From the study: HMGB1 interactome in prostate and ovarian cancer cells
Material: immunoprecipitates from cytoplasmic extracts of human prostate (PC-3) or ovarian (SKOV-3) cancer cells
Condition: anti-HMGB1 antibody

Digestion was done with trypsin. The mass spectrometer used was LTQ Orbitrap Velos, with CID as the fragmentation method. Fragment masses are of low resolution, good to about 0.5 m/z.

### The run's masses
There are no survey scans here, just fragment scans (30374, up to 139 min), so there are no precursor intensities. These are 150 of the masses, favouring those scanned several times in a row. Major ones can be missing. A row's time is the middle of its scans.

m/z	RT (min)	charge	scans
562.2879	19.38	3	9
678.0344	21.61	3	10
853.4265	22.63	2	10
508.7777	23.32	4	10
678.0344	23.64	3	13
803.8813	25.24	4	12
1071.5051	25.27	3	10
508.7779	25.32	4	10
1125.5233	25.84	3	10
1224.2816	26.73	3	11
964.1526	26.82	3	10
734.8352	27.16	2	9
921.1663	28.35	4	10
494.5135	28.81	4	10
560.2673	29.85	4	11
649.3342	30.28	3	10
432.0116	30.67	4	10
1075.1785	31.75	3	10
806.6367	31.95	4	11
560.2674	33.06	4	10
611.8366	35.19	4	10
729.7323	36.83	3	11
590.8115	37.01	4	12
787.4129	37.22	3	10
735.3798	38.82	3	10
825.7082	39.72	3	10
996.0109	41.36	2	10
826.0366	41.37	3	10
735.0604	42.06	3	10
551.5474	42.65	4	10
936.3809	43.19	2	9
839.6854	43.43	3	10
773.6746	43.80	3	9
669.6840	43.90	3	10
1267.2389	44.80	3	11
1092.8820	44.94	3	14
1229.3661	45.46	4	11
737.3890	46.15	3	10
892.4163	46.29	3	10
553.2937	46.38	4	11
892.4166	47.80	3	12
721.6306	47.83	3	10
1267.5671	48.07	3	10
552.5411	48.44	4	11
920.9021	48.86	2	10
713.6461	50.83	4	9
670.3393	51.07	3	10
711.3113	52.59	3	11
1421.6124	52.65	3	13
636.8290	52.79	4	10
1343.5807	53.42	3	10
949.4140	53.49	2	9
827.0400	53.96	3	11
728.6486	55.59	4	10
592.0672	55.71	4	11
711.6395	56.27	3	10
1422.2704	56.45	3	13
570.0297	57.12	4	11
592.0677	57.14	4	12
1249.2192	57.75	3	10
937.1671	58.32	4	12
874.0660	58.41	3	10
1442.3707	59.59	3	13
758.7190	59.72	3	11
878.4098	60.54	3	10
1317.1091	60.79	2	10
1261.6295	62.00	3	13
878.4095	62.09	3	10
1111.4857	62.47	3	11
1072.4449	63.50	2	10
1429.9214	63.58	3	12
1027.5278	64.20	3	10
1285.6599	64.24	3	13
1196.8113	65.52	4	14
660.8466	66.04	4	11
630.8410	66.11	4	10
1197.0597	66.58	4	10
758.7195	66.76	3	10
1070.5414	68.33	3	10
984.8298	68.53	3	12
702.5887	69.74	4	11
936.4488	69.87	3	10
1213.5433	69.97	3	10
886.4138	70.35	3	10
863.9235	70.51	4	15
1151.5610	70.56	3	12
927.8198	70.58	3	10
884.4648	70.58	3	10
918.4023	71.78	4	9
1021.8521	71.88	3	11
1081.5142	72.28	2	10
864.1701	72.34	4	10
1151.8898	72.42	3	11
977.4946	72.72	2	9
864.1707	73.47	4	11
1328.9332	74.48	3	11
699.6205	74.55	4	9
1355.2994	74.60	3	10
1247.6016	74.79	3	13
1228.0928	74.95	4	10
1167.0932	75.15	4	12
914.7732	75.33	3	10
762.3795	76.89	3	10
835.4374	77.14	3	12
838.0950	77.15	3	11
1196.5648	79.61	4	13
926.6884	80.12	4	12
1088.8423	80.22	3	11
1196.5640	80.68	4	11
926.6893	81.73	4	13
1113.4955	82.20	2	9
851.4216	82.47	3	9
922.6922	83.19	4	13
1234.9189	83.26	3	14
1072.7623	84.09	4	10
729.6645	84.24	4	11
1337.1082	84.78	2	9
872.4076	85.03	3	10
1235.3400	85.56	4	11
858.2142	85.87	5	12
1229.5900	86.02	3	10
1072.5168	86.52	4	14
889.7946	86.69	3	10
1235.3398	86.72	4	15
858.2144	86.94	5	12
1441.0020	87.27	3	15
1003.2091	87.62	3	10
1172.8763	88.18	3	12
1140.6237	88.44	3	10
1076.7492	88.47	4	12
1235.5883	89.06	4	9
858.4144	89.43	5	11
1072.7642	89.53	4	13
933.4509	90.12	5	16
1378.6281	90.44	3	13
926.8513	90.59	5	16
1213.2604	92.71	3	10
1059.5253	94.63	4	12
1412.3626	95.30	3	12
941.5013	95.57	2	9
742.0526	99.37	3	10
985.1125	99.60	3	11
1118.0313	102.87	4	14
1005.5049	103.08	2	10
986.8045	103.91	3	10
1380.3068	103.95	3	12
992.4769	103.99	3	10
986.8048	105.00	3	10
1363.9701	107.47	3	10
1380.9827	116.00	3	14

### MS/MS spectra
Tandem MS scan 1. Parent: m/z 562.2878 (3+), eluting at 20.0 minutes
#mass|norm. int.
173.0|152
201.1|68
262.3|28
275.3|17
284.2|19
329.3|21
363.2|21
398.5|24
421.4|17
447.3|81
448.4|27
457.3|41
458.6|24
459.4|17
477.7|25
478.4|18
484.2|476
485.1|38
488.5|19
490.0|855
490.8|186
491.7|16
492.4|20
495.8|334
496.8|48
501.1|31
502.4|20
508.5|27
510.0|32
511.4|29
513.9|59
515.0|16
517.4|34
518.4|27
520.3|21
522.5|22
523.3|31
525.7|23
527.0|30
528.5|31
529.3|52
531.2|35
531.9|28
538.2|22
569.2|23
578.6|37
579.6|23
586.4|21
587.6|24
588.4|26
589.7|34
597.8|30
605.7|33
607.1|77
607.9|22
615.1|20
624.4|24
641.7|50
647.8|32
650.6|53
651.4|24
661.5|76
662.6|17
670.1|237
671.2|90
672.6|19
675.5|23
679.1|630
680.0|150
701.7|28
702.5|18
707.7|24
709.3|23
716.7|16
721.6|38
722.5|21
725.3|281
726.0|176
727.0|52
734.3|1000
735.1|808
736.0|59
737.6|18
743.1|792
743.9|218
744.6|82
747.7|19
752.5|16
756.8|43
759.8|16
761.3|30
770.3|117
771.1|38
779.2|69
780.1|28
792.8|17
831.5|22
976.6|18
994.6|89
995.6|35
Ions assigned: a2 = 173.0 | b2 = 201.1 | y12-H2O³⁺ or y12-NH3³⁺ = 447.3 | y13³⁺ = 495.8 | y4 = 511.4 | y5 = 624.4 | y12-H2O²⁺ = 670.1 | y12²⁺ = 679.1 | y13²⁺ = 743.1 | y6-NH3 = 744.6 | b14²⁺ = 770.3
Match: TVQGSGHQEHINIHK (99%)

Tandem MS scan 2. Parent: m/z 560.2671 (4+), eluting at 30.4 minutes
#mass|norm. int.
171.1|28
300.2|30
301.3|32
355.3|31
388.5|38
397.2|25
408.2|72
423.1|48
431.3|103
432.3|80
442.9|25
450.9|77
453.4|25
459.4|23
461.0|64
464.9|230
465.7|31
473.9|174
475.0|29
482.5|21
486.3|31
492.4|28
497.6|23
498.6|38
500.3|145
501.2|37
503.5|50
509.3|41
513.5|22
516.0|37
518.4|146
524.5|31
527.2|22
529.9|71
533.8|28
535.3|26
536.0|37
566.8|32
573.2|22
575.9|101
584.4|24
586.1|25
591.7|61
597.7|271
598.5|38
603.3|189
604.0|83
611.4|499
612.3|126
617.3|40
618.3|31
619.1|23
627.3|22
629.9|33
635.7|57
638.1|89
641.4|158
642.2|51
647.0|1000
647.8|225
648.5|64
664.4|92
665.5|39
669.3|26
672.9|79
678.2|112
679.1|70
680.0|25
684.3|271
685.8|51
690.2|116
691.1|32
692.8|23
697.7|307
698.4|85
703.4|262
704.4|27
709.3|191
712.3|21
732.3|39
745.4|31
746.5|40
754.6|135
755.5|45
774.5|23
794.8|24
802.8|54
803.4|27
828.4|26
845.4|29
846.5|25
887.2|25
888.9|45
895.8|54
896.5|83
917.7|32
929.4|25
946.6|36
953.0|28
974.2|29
Ions assigned: b2 = 171.1 | b3 = 300.2 | b4 = 431.3 | b8²⁺ = 473.9 | b9-H2O²⁺ = 500.3 | y8²⁺ = 518.4 | y9²⁺ = 575.9 | y10²⁺ = 611.4 | b5 = 617.3 | y11-H2O²⁺ = 638.1 | y11²⁺ = 647.0 | y5 = 664.4 | y5 13C = 665.5 | y17³⁺ = 690.2 | y12²⁺ = 697.7 | b18³⁺ = 698.4 | y18³⁺ = 709.3 | y13²⁺ = 754.6 | b7 = 845.4 | b8 = 946.6
Match: LGEMWNNTAADDKQPYEKK (99%)

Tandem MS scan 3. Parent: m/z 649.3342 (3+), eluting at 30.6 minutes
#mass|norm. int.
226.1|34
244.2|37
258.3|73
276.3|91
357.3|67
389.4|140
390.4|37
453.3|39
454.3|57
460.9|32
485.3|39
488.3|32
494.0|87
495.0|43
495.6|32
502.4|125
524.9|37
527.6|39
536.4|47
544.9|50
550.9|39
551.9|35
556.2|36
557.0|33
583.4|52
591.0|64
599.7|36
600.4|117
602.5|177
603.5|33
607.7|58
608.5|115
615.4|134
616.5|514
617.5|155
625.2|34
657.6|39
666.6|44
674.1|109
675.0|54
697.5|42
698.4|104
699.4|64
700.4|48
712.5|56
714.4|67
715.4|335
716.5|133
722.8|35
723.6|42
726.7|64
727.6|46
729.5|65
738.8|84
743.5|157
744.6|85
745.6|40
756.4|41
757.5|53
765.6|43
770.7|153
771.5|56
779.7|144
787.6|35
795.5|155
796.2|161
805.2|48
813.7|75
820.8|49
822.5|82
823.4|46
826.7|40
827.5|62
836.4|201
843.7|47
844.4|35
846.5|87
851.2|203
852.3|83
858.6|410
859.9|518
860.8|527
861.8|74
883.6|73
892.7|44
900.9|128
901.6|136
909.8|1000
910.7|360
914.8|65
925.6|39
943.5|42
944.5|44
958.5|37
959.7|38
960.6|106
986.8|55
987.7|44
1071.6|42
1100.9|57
Ions assigned: y2-H2O = 258.3 | y2 = 276.3 | b3 = 357.3 | y3 = 389.4 | y3 13C = 390.4 | b4-H2O = 453.3 | b4-NH3 = 454.3 | y8²⁺ = 494.0 | y4 = 502.4 | y9²⁺ = 550.9 | b5 = 600.4 | b10²⁺ = 602.5 | y5 = 615.4 | y10²⁺ = 616.5 | y11²⁺ = 674.1 | b6-NH3 = 698.4 | b6 = 715.4 | b6 13C = 716.5 | y12²⁺ = 738.8 | y6 = 743.5 | y6 13C = 744.6 | b13-H2O²⁺ = 770.7 | b13²⁺ = 779.7 | y13²⁺ = 795.5 | b14²⁺ = 836.4 | b7 = 846.5 | y7 = 858.6 | y14²⁺ = 859.9 | y15²⁺ = 909.8 | b8 = 960.6
Match: KVENEDMNKDQILLEK (99%)

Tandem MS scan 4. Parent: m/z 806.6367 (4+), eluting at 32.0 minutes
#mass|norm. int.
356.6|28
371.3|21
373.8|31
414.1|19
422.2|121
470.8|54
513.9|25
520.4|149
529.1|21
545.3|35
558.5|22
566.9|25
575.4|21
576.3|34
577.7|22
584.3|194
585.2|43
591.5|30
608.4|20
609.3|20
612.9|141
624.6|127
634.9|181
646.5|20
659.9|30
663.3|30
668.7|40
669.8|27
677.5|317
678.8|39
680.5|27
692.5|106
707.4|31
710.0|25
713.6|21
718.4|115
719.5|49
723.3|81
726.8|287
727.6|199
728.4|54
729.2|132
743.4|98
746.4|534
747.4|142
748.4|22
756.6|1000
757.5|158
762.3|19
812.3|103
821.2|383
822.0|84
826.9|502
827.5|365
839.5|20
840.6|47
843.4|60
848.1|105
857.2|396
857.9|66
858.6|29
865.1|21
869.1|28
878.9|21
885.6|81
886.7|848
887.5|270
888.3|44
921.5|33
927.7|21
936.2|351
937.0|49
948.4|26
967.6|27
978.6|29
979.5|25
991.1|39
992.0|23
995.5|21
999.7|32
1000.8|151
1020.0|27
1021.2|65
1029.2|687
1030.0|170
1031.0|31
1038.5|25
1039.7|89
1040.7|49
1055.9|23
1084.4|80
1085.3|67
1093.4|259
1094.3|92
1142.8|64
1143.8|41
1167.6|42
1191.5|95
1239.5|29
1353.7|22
Ions assigned: y3 = 371.3 | b7²⁺ = 422.2 | b9²⁺ = 520.4 | b4 = 545.3 | y5 = 584.3 | y5 13C = 585.2 | b11²⁺ = 612.9 | y18³⁺ = 624.6 | y12²⁺ = 634.9 | b12²⁺ = 677.5 | y13²⁺ = 692.5 | b13²⁺ = 726.8 | y21³⁺ or b6-NH3 = 729.2 | b6 = 746.4 | b6 13C = 747.4 | y15²⁺ = 756.6 | y16²⁺ = 821.2 | y24³⁺ = 826.9 | b7 = 843.4 | b15-H2O²⁺ = 848.1 | b15²⁺ = 857.2 | b16²⁺ = 885.6 | y17²⁺ = 886.7 | y18²⁺ = 936.2 | y19²⁺ = 1000.8 | y20²⁺ = 1029.2 | b9 = 1039.7 | b9 13C = 1040.7 | y21²⁺ = 1093.4 | b10 = 1167.6 | y23²⁺ = 1191.5 | b12 = 1353.7
Match: RPQYSNPPVQGEVMEGADNQGAGEQGRPVR (99%)

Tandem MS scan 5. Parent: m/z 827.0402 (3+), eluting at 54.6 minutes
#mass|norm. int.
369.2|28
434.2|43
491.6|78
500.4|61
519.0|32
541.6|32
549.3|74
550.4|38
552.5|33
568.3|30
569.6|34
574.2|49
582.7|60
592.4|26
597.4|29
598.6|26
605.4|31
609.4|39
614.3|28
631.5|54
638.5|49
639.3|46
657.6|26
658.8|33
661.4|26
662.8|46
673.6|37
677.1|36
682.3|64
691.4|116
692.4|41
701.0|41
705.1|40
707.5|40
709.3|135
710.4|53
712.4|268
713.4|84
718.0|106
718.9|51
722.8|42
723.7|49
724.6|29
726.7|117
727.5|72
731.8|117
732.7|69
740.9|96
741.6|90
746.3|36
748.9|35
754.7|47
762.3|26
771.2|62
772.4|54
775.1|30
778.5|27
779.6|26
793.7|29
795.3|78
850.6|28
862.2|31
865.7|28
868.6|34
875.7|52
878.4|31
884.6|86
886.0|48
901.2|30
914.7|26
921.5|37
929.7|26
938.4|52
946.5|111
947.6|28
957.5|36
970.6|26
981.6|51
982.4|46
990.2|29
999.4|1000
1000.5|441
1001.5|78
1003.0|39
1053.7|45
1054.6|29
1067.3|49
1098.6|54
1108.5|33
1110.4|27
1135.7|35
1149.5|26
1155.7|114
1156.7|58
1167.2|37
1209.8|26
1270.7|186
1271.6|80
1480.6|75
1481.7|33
Ions assigned: y4 = 434.2 | y5 = 549.3 | b12²⁺ = 662.8 | b13²⁺ or b6-H2O = 691.4 | b6 = 709.3 | b6 13C = 710.4 | y6 = 712.4 | y6 13C = 713.4 | b14-H2O²⁺ = 731.8 | b14²⁺ = 740.9 | y7-H2O = 795.3 | b16²⁺ = 884.6 | y16²⁺ = 886.0 | b8 = 938.4 | y8 = 999.4 | y8 13C = 1000.5 | y18²⁺ = 1003.0 | y9 = 1098.6 | b10 = 1110.4 | y10 = 1155.7 | y10 13C = 1156.7 | y11 = 1270.7 | y11 13C = 1271.6 | b14 = 1480.6 | b14 13C = 1481.7
Match: AFKQYANDN[+0.9840]GVDGVWTYDDATK (95%)

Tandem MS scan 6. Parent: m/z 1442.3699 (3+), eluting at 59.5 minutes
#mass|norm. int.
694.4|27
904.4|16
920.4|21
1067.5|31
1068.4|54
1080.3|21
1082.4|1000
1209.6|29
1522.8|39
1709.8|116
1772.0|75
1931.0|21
Ions assigned: -
Match: M[+15.9949]QTSNQM[+15.9949]QTDSLSPSPNPVSPVPLNNPTSAPRYGTVIPNR (45%)

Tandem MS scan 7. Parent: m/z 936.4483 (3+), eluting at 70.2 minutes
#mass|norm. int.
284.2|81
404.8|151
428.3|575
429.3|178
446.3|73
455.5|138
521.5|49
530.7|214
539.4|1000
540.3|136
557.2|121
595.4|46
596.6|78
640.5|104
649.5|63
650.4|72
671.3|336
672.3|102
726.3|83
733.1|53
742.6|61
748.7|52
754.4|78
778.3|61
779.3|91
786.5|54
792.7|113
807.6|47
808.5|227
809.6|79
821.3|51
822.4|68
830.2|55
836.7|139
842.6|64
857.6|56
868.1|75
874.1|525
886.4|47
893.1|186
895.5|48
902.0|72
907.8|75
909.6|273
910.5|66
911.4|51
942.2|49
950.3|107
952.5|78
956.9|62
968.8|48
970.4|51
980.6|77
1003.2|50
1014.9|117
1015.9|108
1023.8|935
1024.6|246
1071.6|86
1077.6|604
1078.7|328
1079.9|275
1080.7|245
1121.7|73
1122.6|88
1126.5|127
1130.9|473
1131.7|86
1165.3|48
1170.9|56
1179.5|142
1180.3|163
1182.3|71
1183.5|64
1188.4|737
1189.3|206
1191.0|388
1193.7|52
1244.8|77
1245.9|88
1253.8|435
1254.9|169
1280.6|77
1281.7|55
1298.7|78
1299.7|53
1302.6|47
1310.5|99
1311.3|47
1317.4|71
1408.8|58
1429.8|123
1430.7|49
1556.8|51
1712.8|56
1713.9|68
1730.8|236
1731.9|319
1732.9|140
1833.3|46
Ions assigned: b3-H2O = 284.2 | y7²⁺ = 404.8 | y4 = 428.3 | y4 13C = 429.3 | y8²⁺ or b8²⁺ = 455.5 | y10²⁺ or y5-H2O = 539.4 | y5 = 557.2 | y12²⁺ = 640.5 | b6 = 649.5 | y6 = 671.3 | y6 13C = 672.3 | y14²⁺ = 778.3 | y21³⁺ = 792.7 | y7 = 808.5 | y7 13C = 809.6 | y15²⁺ = 842.6 | y23³⁺ = 874.1 | y16²⁺ = 893.1 | y8 or b8 = 909.6 | y17²⁺ or b17²⁺ = 950.3 | y9 = 980.6 | y18²⁺ = 1023.8 | y10 = 1077.6 | y10 13C = 1078.7 | y19²⁺ = 1079.9 | b20²⁺ = 1126.5 | y20²⁺ = 1130.9 | y21-H2O²⁺ or y21-NH3²⁺ = 1179.5 | y21²⁺ = 1188.4 | b21²⁺ = 1191.0 | y22²⁺ = 1253.8 | y23²⁺ = 1310.5 | b24²⁺ = 1317.4 | y13 = 1408.8 | b15 = 1730.8
Match: STLMDTLFNTKFESDPATHNEPGVR (99%)

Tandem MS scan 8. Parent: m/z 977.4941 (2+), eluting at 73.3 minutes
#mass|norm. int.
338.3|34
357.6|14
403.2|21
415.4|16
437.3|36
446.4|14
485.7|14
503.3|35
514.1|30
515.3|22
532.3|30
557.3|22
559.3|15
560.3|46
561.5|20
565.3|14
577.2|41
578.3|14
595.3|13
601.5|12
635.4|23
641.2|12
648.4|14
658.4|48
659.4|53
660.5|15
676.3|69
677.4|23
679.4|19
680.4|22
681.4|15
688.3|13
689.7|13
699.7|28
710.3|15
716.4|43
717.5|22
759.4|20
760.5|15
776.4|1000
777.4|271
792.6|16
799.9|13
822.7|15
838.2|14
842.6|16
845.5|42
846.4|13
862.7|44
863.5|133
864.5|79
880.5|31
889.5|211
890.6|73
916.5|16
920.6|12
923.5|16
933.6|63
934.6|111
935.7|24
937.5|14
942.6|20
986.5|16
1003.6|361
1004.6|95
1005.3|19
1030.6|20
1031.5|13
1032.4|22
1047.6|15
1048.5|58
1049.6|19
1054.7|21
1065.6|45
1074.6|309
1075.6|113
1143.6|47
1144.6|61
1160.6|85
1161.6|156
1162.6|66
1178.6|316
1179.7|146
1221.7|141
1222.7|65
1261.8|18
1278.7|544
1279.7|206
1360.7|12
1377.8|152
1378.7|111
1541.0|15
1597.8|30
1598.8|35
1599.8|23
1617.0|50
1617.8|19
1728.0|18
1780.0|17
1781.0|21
Ions assigned: y2 = 338.3 | y3 = 437.3 | b5-NH3 = 560.3 | b5-NH3 13C = 561.5 | y4 = 565.3 | b5 = 577.2 | b5 13C = 578.3 | b6-H2O = 658.4 | b6-NH3 = 659.4 | b6-NH3 13C = 660.5 | b6 = 676.3 | b6 13C = 677.4 | y5 = 679.4 | b7-NH3 = 716.4 | b7-NH3 13C = 717.5 | y6 = 776.4 | y6 13C = 777.4 | b8-NH3 = 863.5 | b8-NH3 13C = 864.5 | b8 = 880.5 | y7 = 889.5 | y7 13C = 890.6 | b9-H2O = 933.6 | b9-NH3 = 934.6 | b9-NH3 13C = 935.7 | y8 = 1003.6 | y8 13C = 1004.6 | b10-NH3 = 1048.5 | b10-NH3 13C = 1049.6 | b10 = 1065.6 | y9 = 1074.6 | y9 13C = 1075.6 | b11-H2O = 1160.6 | b11-NH3 = 1161.6 | b11-NH3 13C = 1162.6 | b11 = 1178.6 | b11 13C = 1179.7 | y10 = 1221.7 | y10 13C = 1222.7 | y11 = 1278.7 | y11 13C = 1279.7 | y12 = 1377.8 | y12 13C = 1378.7 | y14 = 1597.8 | b15-H2O = 1598.8 | b15 = 1617.0 | b15 13C = 1617.8
Match: NLEGYVGFANLPNQVYR (99%)

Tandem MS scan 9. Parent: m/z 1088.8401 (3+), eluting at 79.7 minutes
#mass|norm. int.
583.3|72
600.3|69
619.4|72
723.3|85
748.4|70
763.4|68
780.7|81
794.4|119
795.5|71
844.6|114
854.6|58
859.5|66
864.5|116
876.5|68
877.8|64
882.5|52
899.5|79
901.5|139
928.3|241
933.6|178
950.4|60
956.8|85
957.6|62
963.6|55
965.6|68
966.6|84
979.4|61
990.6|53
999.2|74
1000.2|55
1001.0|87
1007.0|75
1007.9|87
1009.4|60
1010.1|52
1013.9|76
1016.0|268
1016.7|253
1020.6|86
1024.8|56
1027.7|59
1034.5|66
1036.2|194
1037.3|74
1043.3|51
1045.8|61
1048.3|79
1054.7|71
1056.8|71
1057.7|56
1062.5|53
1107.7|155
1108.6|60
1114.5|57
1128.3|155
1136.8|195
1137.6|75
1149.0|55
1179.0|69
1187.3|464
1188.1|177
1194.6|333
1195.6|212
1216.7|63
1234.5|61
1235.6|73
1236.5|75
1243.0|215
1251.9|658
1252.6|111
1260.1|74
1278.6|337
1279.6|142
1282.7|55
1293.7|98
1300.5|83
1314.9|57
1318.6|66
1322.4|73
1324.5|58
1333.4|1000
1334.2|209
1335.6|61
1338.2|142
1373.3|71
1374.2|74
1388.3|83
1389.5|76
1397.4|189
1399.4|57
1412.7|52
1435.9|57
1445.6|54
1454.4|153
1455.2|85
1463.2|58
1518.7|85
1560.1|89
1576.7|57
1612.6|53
Ions assigned: b5 = 600.3 | y6 = 619.4 | y7 = 748.4 | b6 = 763.4 | y15²⁺ = 780.7 | a7 = 864.5 | y8 = 876.5 | y17²⁺ = 901.5 | y9 = 933.6 | y18-H2O²⁺ = 956.8 | y19²⁺ = 1016.0 | y10 = 1020.6 | b17²⁺ = 1036.2 | y11 = 1107.7 | y11 13C = 1108.6 | y21²⁺ = 1136.8 | y22²⁺ = 1187.3 | y12 = 1194.6 | y12 13C = 1195.6 | b10-H2O = 1216.7 | y23²⁺ = 1251.9 | y13 = 1293.7 | y24²⁺ = 1333.4 | b11 = 1335.6 | b24²⁺ = 1373.3 | y25-H2O²⁺ = 1388.3 | y25²⁺ = 1397.4 | y26²⁺ = 1454.4 | y27²⁺ = 1518.7 | b28²⁺ = 1560.1 | b13 = 1576.7
Match: DIENQYETQITQIEHEVSSSGQEVQSSAK (99%)

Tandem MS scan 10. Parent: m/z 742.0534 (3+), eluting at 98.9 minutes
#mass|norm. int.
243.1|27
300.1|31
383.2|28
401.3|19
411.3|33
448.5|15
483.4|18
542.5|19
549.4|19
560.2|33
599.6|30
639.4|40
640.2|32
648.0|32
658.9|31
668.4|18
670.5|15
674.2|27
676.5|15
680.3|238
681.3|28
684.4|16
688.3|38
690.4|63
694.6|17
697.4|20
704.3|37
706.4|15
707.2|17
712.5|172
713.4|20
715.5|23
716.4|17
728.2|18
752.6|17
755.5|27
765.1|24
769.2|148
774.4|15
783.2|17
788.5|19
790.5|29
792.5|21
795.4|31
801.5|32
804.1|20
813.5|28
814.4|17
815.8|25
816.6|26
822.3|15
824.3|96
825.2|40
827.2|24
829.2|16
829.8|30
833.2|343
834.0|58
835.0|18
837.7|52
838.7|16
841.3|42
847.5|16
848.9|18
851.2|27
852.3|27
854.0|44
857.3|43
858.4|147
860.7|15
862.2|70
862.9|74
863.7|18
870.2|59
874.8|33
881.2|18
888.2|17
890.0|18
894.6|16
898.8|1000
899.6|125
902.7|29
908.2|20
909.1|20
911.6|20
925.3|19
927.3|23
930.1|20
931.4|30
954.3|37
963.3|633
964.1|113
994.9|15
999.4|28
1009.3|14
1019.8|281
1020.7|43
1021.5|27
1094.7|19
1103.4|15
Ions assigned: b3 = 300.1 | b5 = 560.2 | y11²⁺ = 648.0 | y17³⁺ = 680.3 | b6 = 688.3 | y12²⁺ = 712.5 | y13²⁺ = 769.2 | y14-H2O²⁺ or y14-NH3²⁺ = 824.3 | y14²⁺ = 833.2 | y15²⁺ = 898.8 | y16²⁺ = 963.3 | y17²⁺ = 1019.8
Match: ADLEMQIESLTEELAYLKK (90%)

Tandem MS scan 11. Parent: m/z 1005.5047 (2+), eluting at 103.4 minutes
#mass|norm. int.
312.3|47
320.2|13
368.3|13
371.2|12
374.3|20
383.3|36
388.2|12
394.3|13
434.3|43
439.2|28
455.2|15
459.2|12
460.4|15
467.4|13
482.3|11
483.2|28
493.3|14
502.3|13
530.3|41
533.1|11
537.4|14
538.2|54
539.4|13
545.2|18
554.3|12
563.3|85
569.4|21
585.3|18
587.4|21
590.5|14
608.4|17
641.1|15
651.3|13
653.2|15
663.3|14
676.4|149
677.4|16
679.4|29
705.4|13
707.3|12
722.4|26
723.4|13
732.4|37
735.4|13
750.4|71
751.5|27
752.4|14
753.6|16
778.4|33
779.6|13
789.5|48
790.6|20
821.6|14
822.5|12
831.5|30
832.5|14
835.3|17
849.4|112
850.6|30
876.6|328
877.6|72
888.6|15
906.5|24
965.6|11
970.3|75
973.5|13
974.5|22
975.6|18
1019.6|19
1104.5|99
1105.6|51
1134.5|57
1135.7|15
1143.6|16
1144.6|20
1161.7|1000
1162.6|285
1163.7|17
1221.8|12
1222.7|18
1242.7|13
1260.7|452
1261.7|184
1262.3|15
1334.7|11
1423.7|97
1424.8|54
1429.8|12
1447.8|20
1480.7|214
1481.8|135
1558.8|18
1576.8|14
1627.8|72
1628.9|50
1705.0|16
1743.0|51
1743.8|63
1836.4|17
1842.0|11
Ions assigned: b4 = 383.3 | y3 = 434.3 | b5 = 530.3 | y4 = 563.3 | b6-H2O = 569.4 | b6 = 587.4 | y5 = 676.4 | y5 13C = 677.4 | a7 = 722.4 | b7-H2O = 732.4 | b7 = 750.4 | b7 13C = 751.5 | y6 = 789.5 | y6 13C = 790.6 | b8-H2O = 831.5 | b8-H2O 13C = 832.5 | b8 = 849.4 | b8 13C = 850.6 | y7 = 876.6 | y7 13C = 877.6 | b9 = 906.5 | y17²⁺ = 970.3 | y8-NH3 = 974.5 | y9 = 1104.5 | y9 13C = 1105.6 | b11 = 1134.5 | b11 13C = 1135.7 | y10-NH3 = 1144.6 | y10 = 1161.7 | y10 13C = 1162.6 | y11 = 1260.7 | y11 13C = 1261.7 | y12 = 1423.7 | y12 13C = 1424.8 | b14 = 1447.8 | y13 = 1480.7 | y13 13C = 1481.8 | y14 = 1627.8 | y14 13C = 1628.9 | y15 = 1743.0 | y15 13C = 1743.8
Match: APVDFGYVGIDSILEQMR (99%)

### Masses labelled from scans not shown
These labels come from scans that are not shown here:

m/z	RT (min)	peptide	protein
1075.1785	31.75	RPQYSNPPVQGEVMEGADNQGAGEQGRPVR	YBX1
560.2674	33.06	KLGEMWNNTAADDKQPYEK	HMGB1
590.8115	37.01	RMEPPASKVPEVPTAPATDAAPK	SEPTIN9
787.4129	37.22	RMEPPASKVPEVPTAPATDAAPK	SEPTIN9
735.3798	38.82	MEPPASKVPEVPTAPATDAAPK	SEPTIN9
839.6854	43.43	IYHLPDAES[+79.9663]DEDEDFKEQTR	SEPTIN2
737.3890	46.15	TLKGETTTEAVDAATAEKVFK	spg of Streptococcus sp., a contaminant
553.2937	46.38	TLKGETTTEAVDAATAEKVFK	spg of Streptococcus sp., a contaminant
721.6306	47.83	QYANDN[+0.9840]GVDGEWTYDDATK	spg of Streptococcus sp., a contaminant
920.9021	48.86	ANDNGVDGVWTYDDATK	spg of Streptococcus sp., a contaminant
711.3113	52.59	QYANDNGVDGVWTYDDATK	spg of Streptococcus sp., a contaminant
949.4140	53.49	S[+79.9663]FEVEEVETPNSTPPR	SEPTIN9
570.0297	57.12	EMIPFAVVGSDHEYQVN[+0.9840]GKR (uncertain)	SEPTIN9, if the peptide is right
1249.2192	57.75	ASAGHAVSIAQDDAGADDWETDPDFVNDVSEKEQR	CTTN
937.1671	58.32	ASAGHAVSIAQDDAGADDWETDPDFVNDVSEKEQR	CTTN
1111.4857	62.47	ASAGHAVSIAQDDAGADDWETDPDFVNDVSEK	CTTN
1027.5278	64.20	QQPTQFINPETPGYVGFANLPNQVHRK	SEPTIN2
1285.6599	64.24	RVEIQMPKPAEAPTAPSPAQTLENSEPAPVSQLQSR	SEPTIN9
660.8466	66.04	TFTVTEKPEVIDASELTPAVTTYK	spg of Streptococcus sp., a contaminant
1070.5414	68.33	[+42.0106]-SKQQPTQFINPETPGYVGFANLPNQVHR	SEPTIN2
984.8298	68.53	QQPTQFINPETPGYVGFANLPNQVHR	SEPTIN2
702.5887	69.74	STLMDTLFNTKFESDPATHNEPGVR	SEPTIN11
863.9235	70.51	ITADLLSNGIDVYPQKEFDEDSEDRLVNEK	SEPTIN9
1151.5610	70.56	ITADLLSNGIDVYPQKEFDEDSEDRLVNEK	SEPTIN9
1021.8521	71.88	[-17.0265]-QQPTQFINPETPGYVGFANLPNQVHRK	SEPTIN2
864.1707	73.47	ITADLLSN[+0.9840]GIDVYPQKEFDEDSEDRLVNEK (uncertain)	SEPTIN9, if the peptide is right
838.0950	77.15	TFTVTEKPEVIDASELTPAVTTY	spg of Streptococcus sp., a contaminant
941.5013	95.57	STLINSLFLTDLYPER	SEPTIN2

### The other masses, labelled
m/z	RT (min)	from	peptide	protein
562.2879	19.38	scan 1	TVQGSGHQEHINIHK	CTTN
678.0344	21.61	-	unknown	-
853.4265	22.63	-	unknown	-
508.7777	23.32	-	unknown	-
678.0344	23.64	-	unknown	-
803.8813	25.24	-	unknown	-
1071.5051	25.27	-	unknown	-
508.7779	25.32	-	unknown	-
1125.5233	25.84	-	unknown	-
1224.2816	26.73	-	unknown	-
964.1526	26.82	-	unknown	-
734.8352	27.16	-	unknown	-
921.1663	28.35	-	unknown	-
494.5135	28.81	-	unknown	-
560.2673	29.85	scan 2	LGEMWNNTAADDKQPYEKK	HMGB1
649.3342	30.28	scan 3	KVENEDMNKDQILLEK	SEPTIN2
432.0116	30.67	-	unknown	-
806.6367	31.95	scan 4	RPQYSNPPVQGEVMEGADNQGAGEQGRPVR	YBX1
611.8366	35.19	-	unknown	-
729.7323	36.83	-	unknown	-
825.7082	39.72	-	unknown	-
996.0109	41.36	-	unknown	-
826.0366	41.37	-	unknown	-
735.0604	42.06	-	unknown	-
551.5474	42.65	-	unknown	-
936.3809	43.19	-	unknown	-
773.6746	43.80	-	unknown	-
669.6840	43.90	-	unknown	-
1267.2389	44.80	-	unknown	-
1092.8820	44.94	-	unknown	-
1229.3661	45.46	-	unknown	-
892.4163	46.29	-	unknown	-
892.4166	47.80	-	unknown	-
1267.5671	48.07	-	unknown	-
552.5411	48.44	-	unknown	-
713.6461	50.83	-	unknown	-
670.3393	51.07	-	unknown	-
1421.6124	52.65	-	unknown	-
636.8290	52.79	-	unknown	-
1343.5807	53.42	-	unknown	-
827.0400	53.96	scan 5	AFKQYANDN[+0.9840]GVDGVWTYDDATK	spg of Streptococcus sp., a contaminant
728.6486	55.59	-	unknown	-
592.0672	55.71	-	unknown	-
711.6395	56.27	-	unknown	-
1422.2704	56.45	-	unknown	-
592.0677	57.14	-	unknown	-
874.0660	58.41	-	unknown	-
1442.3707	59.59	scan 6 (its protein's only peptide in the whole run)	M[+15.9949]QTSNQM[+15.9949]QTDSLSPSPNPVSPVPLNNPTSAPRYGTVIPNR (only a guess)	BOLL, if the peptide is right (rests on one peptide)
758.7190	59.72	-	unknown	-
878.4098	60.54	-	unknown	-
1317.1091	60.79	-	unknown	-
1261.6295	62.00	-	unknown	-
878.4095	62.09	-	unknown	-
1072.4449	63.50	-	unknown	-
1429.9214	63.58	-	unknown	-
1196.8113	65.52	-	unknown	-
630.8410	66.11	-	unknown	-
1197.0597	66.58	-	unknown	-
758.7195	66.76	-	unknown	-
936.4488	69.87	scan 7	STLMDTLFNTKFESDPATHNEPGVR	SEPTIN11
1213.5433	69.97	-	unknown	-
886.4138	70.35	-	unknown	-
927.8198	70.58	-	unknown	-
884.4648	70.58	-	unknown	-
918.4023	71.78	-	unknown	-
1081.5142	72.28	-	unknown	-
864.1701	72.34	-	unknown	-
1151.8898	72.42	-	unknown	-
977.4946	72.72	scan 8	NLEGYVGFANLPNQVYR	SEPTIN7
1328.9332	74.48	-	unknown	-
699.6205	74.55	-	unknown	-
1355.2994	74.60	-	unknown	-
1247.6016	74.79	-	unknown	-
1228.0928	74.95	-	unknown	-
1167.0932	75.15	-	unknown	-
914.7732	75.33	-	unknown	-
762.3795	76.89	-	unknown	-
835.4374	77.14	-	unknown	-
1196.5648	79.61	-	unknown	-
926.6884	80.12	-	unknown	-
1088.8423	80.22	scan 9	DIENQYETQITQIEHEVSSSGQEVQSSAK	KRT9 (or a close relative), a contaminant
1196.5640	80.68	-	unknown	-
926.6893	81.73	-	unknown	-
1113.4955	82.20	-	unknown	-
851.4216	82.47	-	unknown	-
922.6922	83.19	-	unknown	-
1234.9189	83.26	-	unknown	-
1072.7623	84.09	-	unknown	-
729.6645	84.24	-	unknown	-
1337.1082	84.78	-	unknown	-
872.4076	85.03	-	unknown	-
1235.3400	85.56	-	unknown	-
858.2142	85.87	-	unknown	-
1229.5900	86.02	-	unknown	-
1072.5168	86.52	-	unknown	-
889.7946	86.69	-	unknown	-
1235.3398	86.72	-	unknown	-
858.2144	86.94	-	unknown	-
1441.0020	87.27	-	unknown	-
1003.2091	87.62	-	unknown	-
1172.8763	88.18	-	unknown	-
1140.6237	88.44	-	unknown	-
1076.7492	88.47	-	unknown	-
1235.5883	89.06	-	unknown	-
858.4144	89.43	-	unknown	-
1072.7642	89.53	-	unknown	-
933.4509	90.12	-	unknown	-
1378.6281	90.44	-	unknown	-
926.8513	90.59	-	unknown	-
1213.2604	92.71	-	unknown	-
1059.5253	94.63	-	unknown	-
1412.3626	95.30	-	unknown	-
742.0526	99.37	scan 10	ADLEMQIESLTEELAYLKK	KRT10 (or a close relative), a contaminant
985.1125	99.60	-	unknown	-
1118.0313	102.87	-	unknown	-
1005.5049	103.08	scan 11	APVDFGYVGIDSILEQMR	SEPTIN9
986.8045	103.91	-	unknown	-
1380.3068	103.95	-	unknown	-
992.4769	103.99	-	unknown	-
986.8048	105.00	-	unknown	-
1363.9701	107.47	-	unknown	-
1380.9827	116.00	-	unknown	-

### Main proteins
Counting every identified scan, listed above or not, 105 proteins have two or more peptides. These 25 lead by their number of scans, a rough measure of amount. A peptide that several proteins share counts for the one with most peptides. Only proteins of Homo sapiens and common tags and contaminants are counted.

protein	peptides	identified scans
Septin-9 (SEPTIN9, Q9UHD8)	75	1043
Immunoglobulin G-binding protein G (spg, P06654, Streptococcus sp.), a common contaminant	52	889
Septin-2 (SEPTIN2, Q15019)	45	818
Septin-7 (SEPTIN7, Q16181)	41	650
Serine protease 1 (PRSS1, P00760, Bos taurus), a common contaminant	32	429
Src substrate cortactin (CTTN, Q14247)	46	360
High mobility group protein B1 (HMGB1, P09429)	18	327
Septin-11 (SEPTIN11, Q9NVA2)	31	279
Septin-10 (SEPTIN10, Q9P0V9)	26	252
Plectin (PLEC, Q15149)	89	229
Keratin, type II cytoskeletal 1 (KRT1, P04264), a common contaminant	33	179
Keratin, type I cytoskeletal 10 (KRT10, P13645), a common contaminant	27	165
Vimentin (VIM, P08670)	31	155
Centrosomal protein of 55 kDa (CEP55, Q53EZ4)	20	142
Neuroblast differentiation-associated protein AHNAK (AHNAK, Q09666)	71	140
Insulin-like growth factor 2 mRNA-binding protein 2 (IGF2BP2, Q9Y6M1)	24	87
Septin-6 (SEPTIN6, Q14141)	10	87
Septin-8 (SEPTIN8, Q92599)	12	80
Keratin, type I cytoskeletal 9 (KRT9, P35527), a common contaminant	17	78
E3 ubiquitin-protein ligase TRIM21 (TRIM21, P19474)	17	68
Keratin, type II cytoskeletal 2 epidermal (KRT2, P35908), a common contaminant	14	64
Perilipin-4 (PLIN4, Q96Q06)	14	51
Acetyl-CoA carboxylase 1 (ACACA, Q13085)	23	50
Y-box-binding protein 1 (YBX1, P67809)	12	50
Polyadenylate-binding protein 1 (PABPC1, P11940)	15	45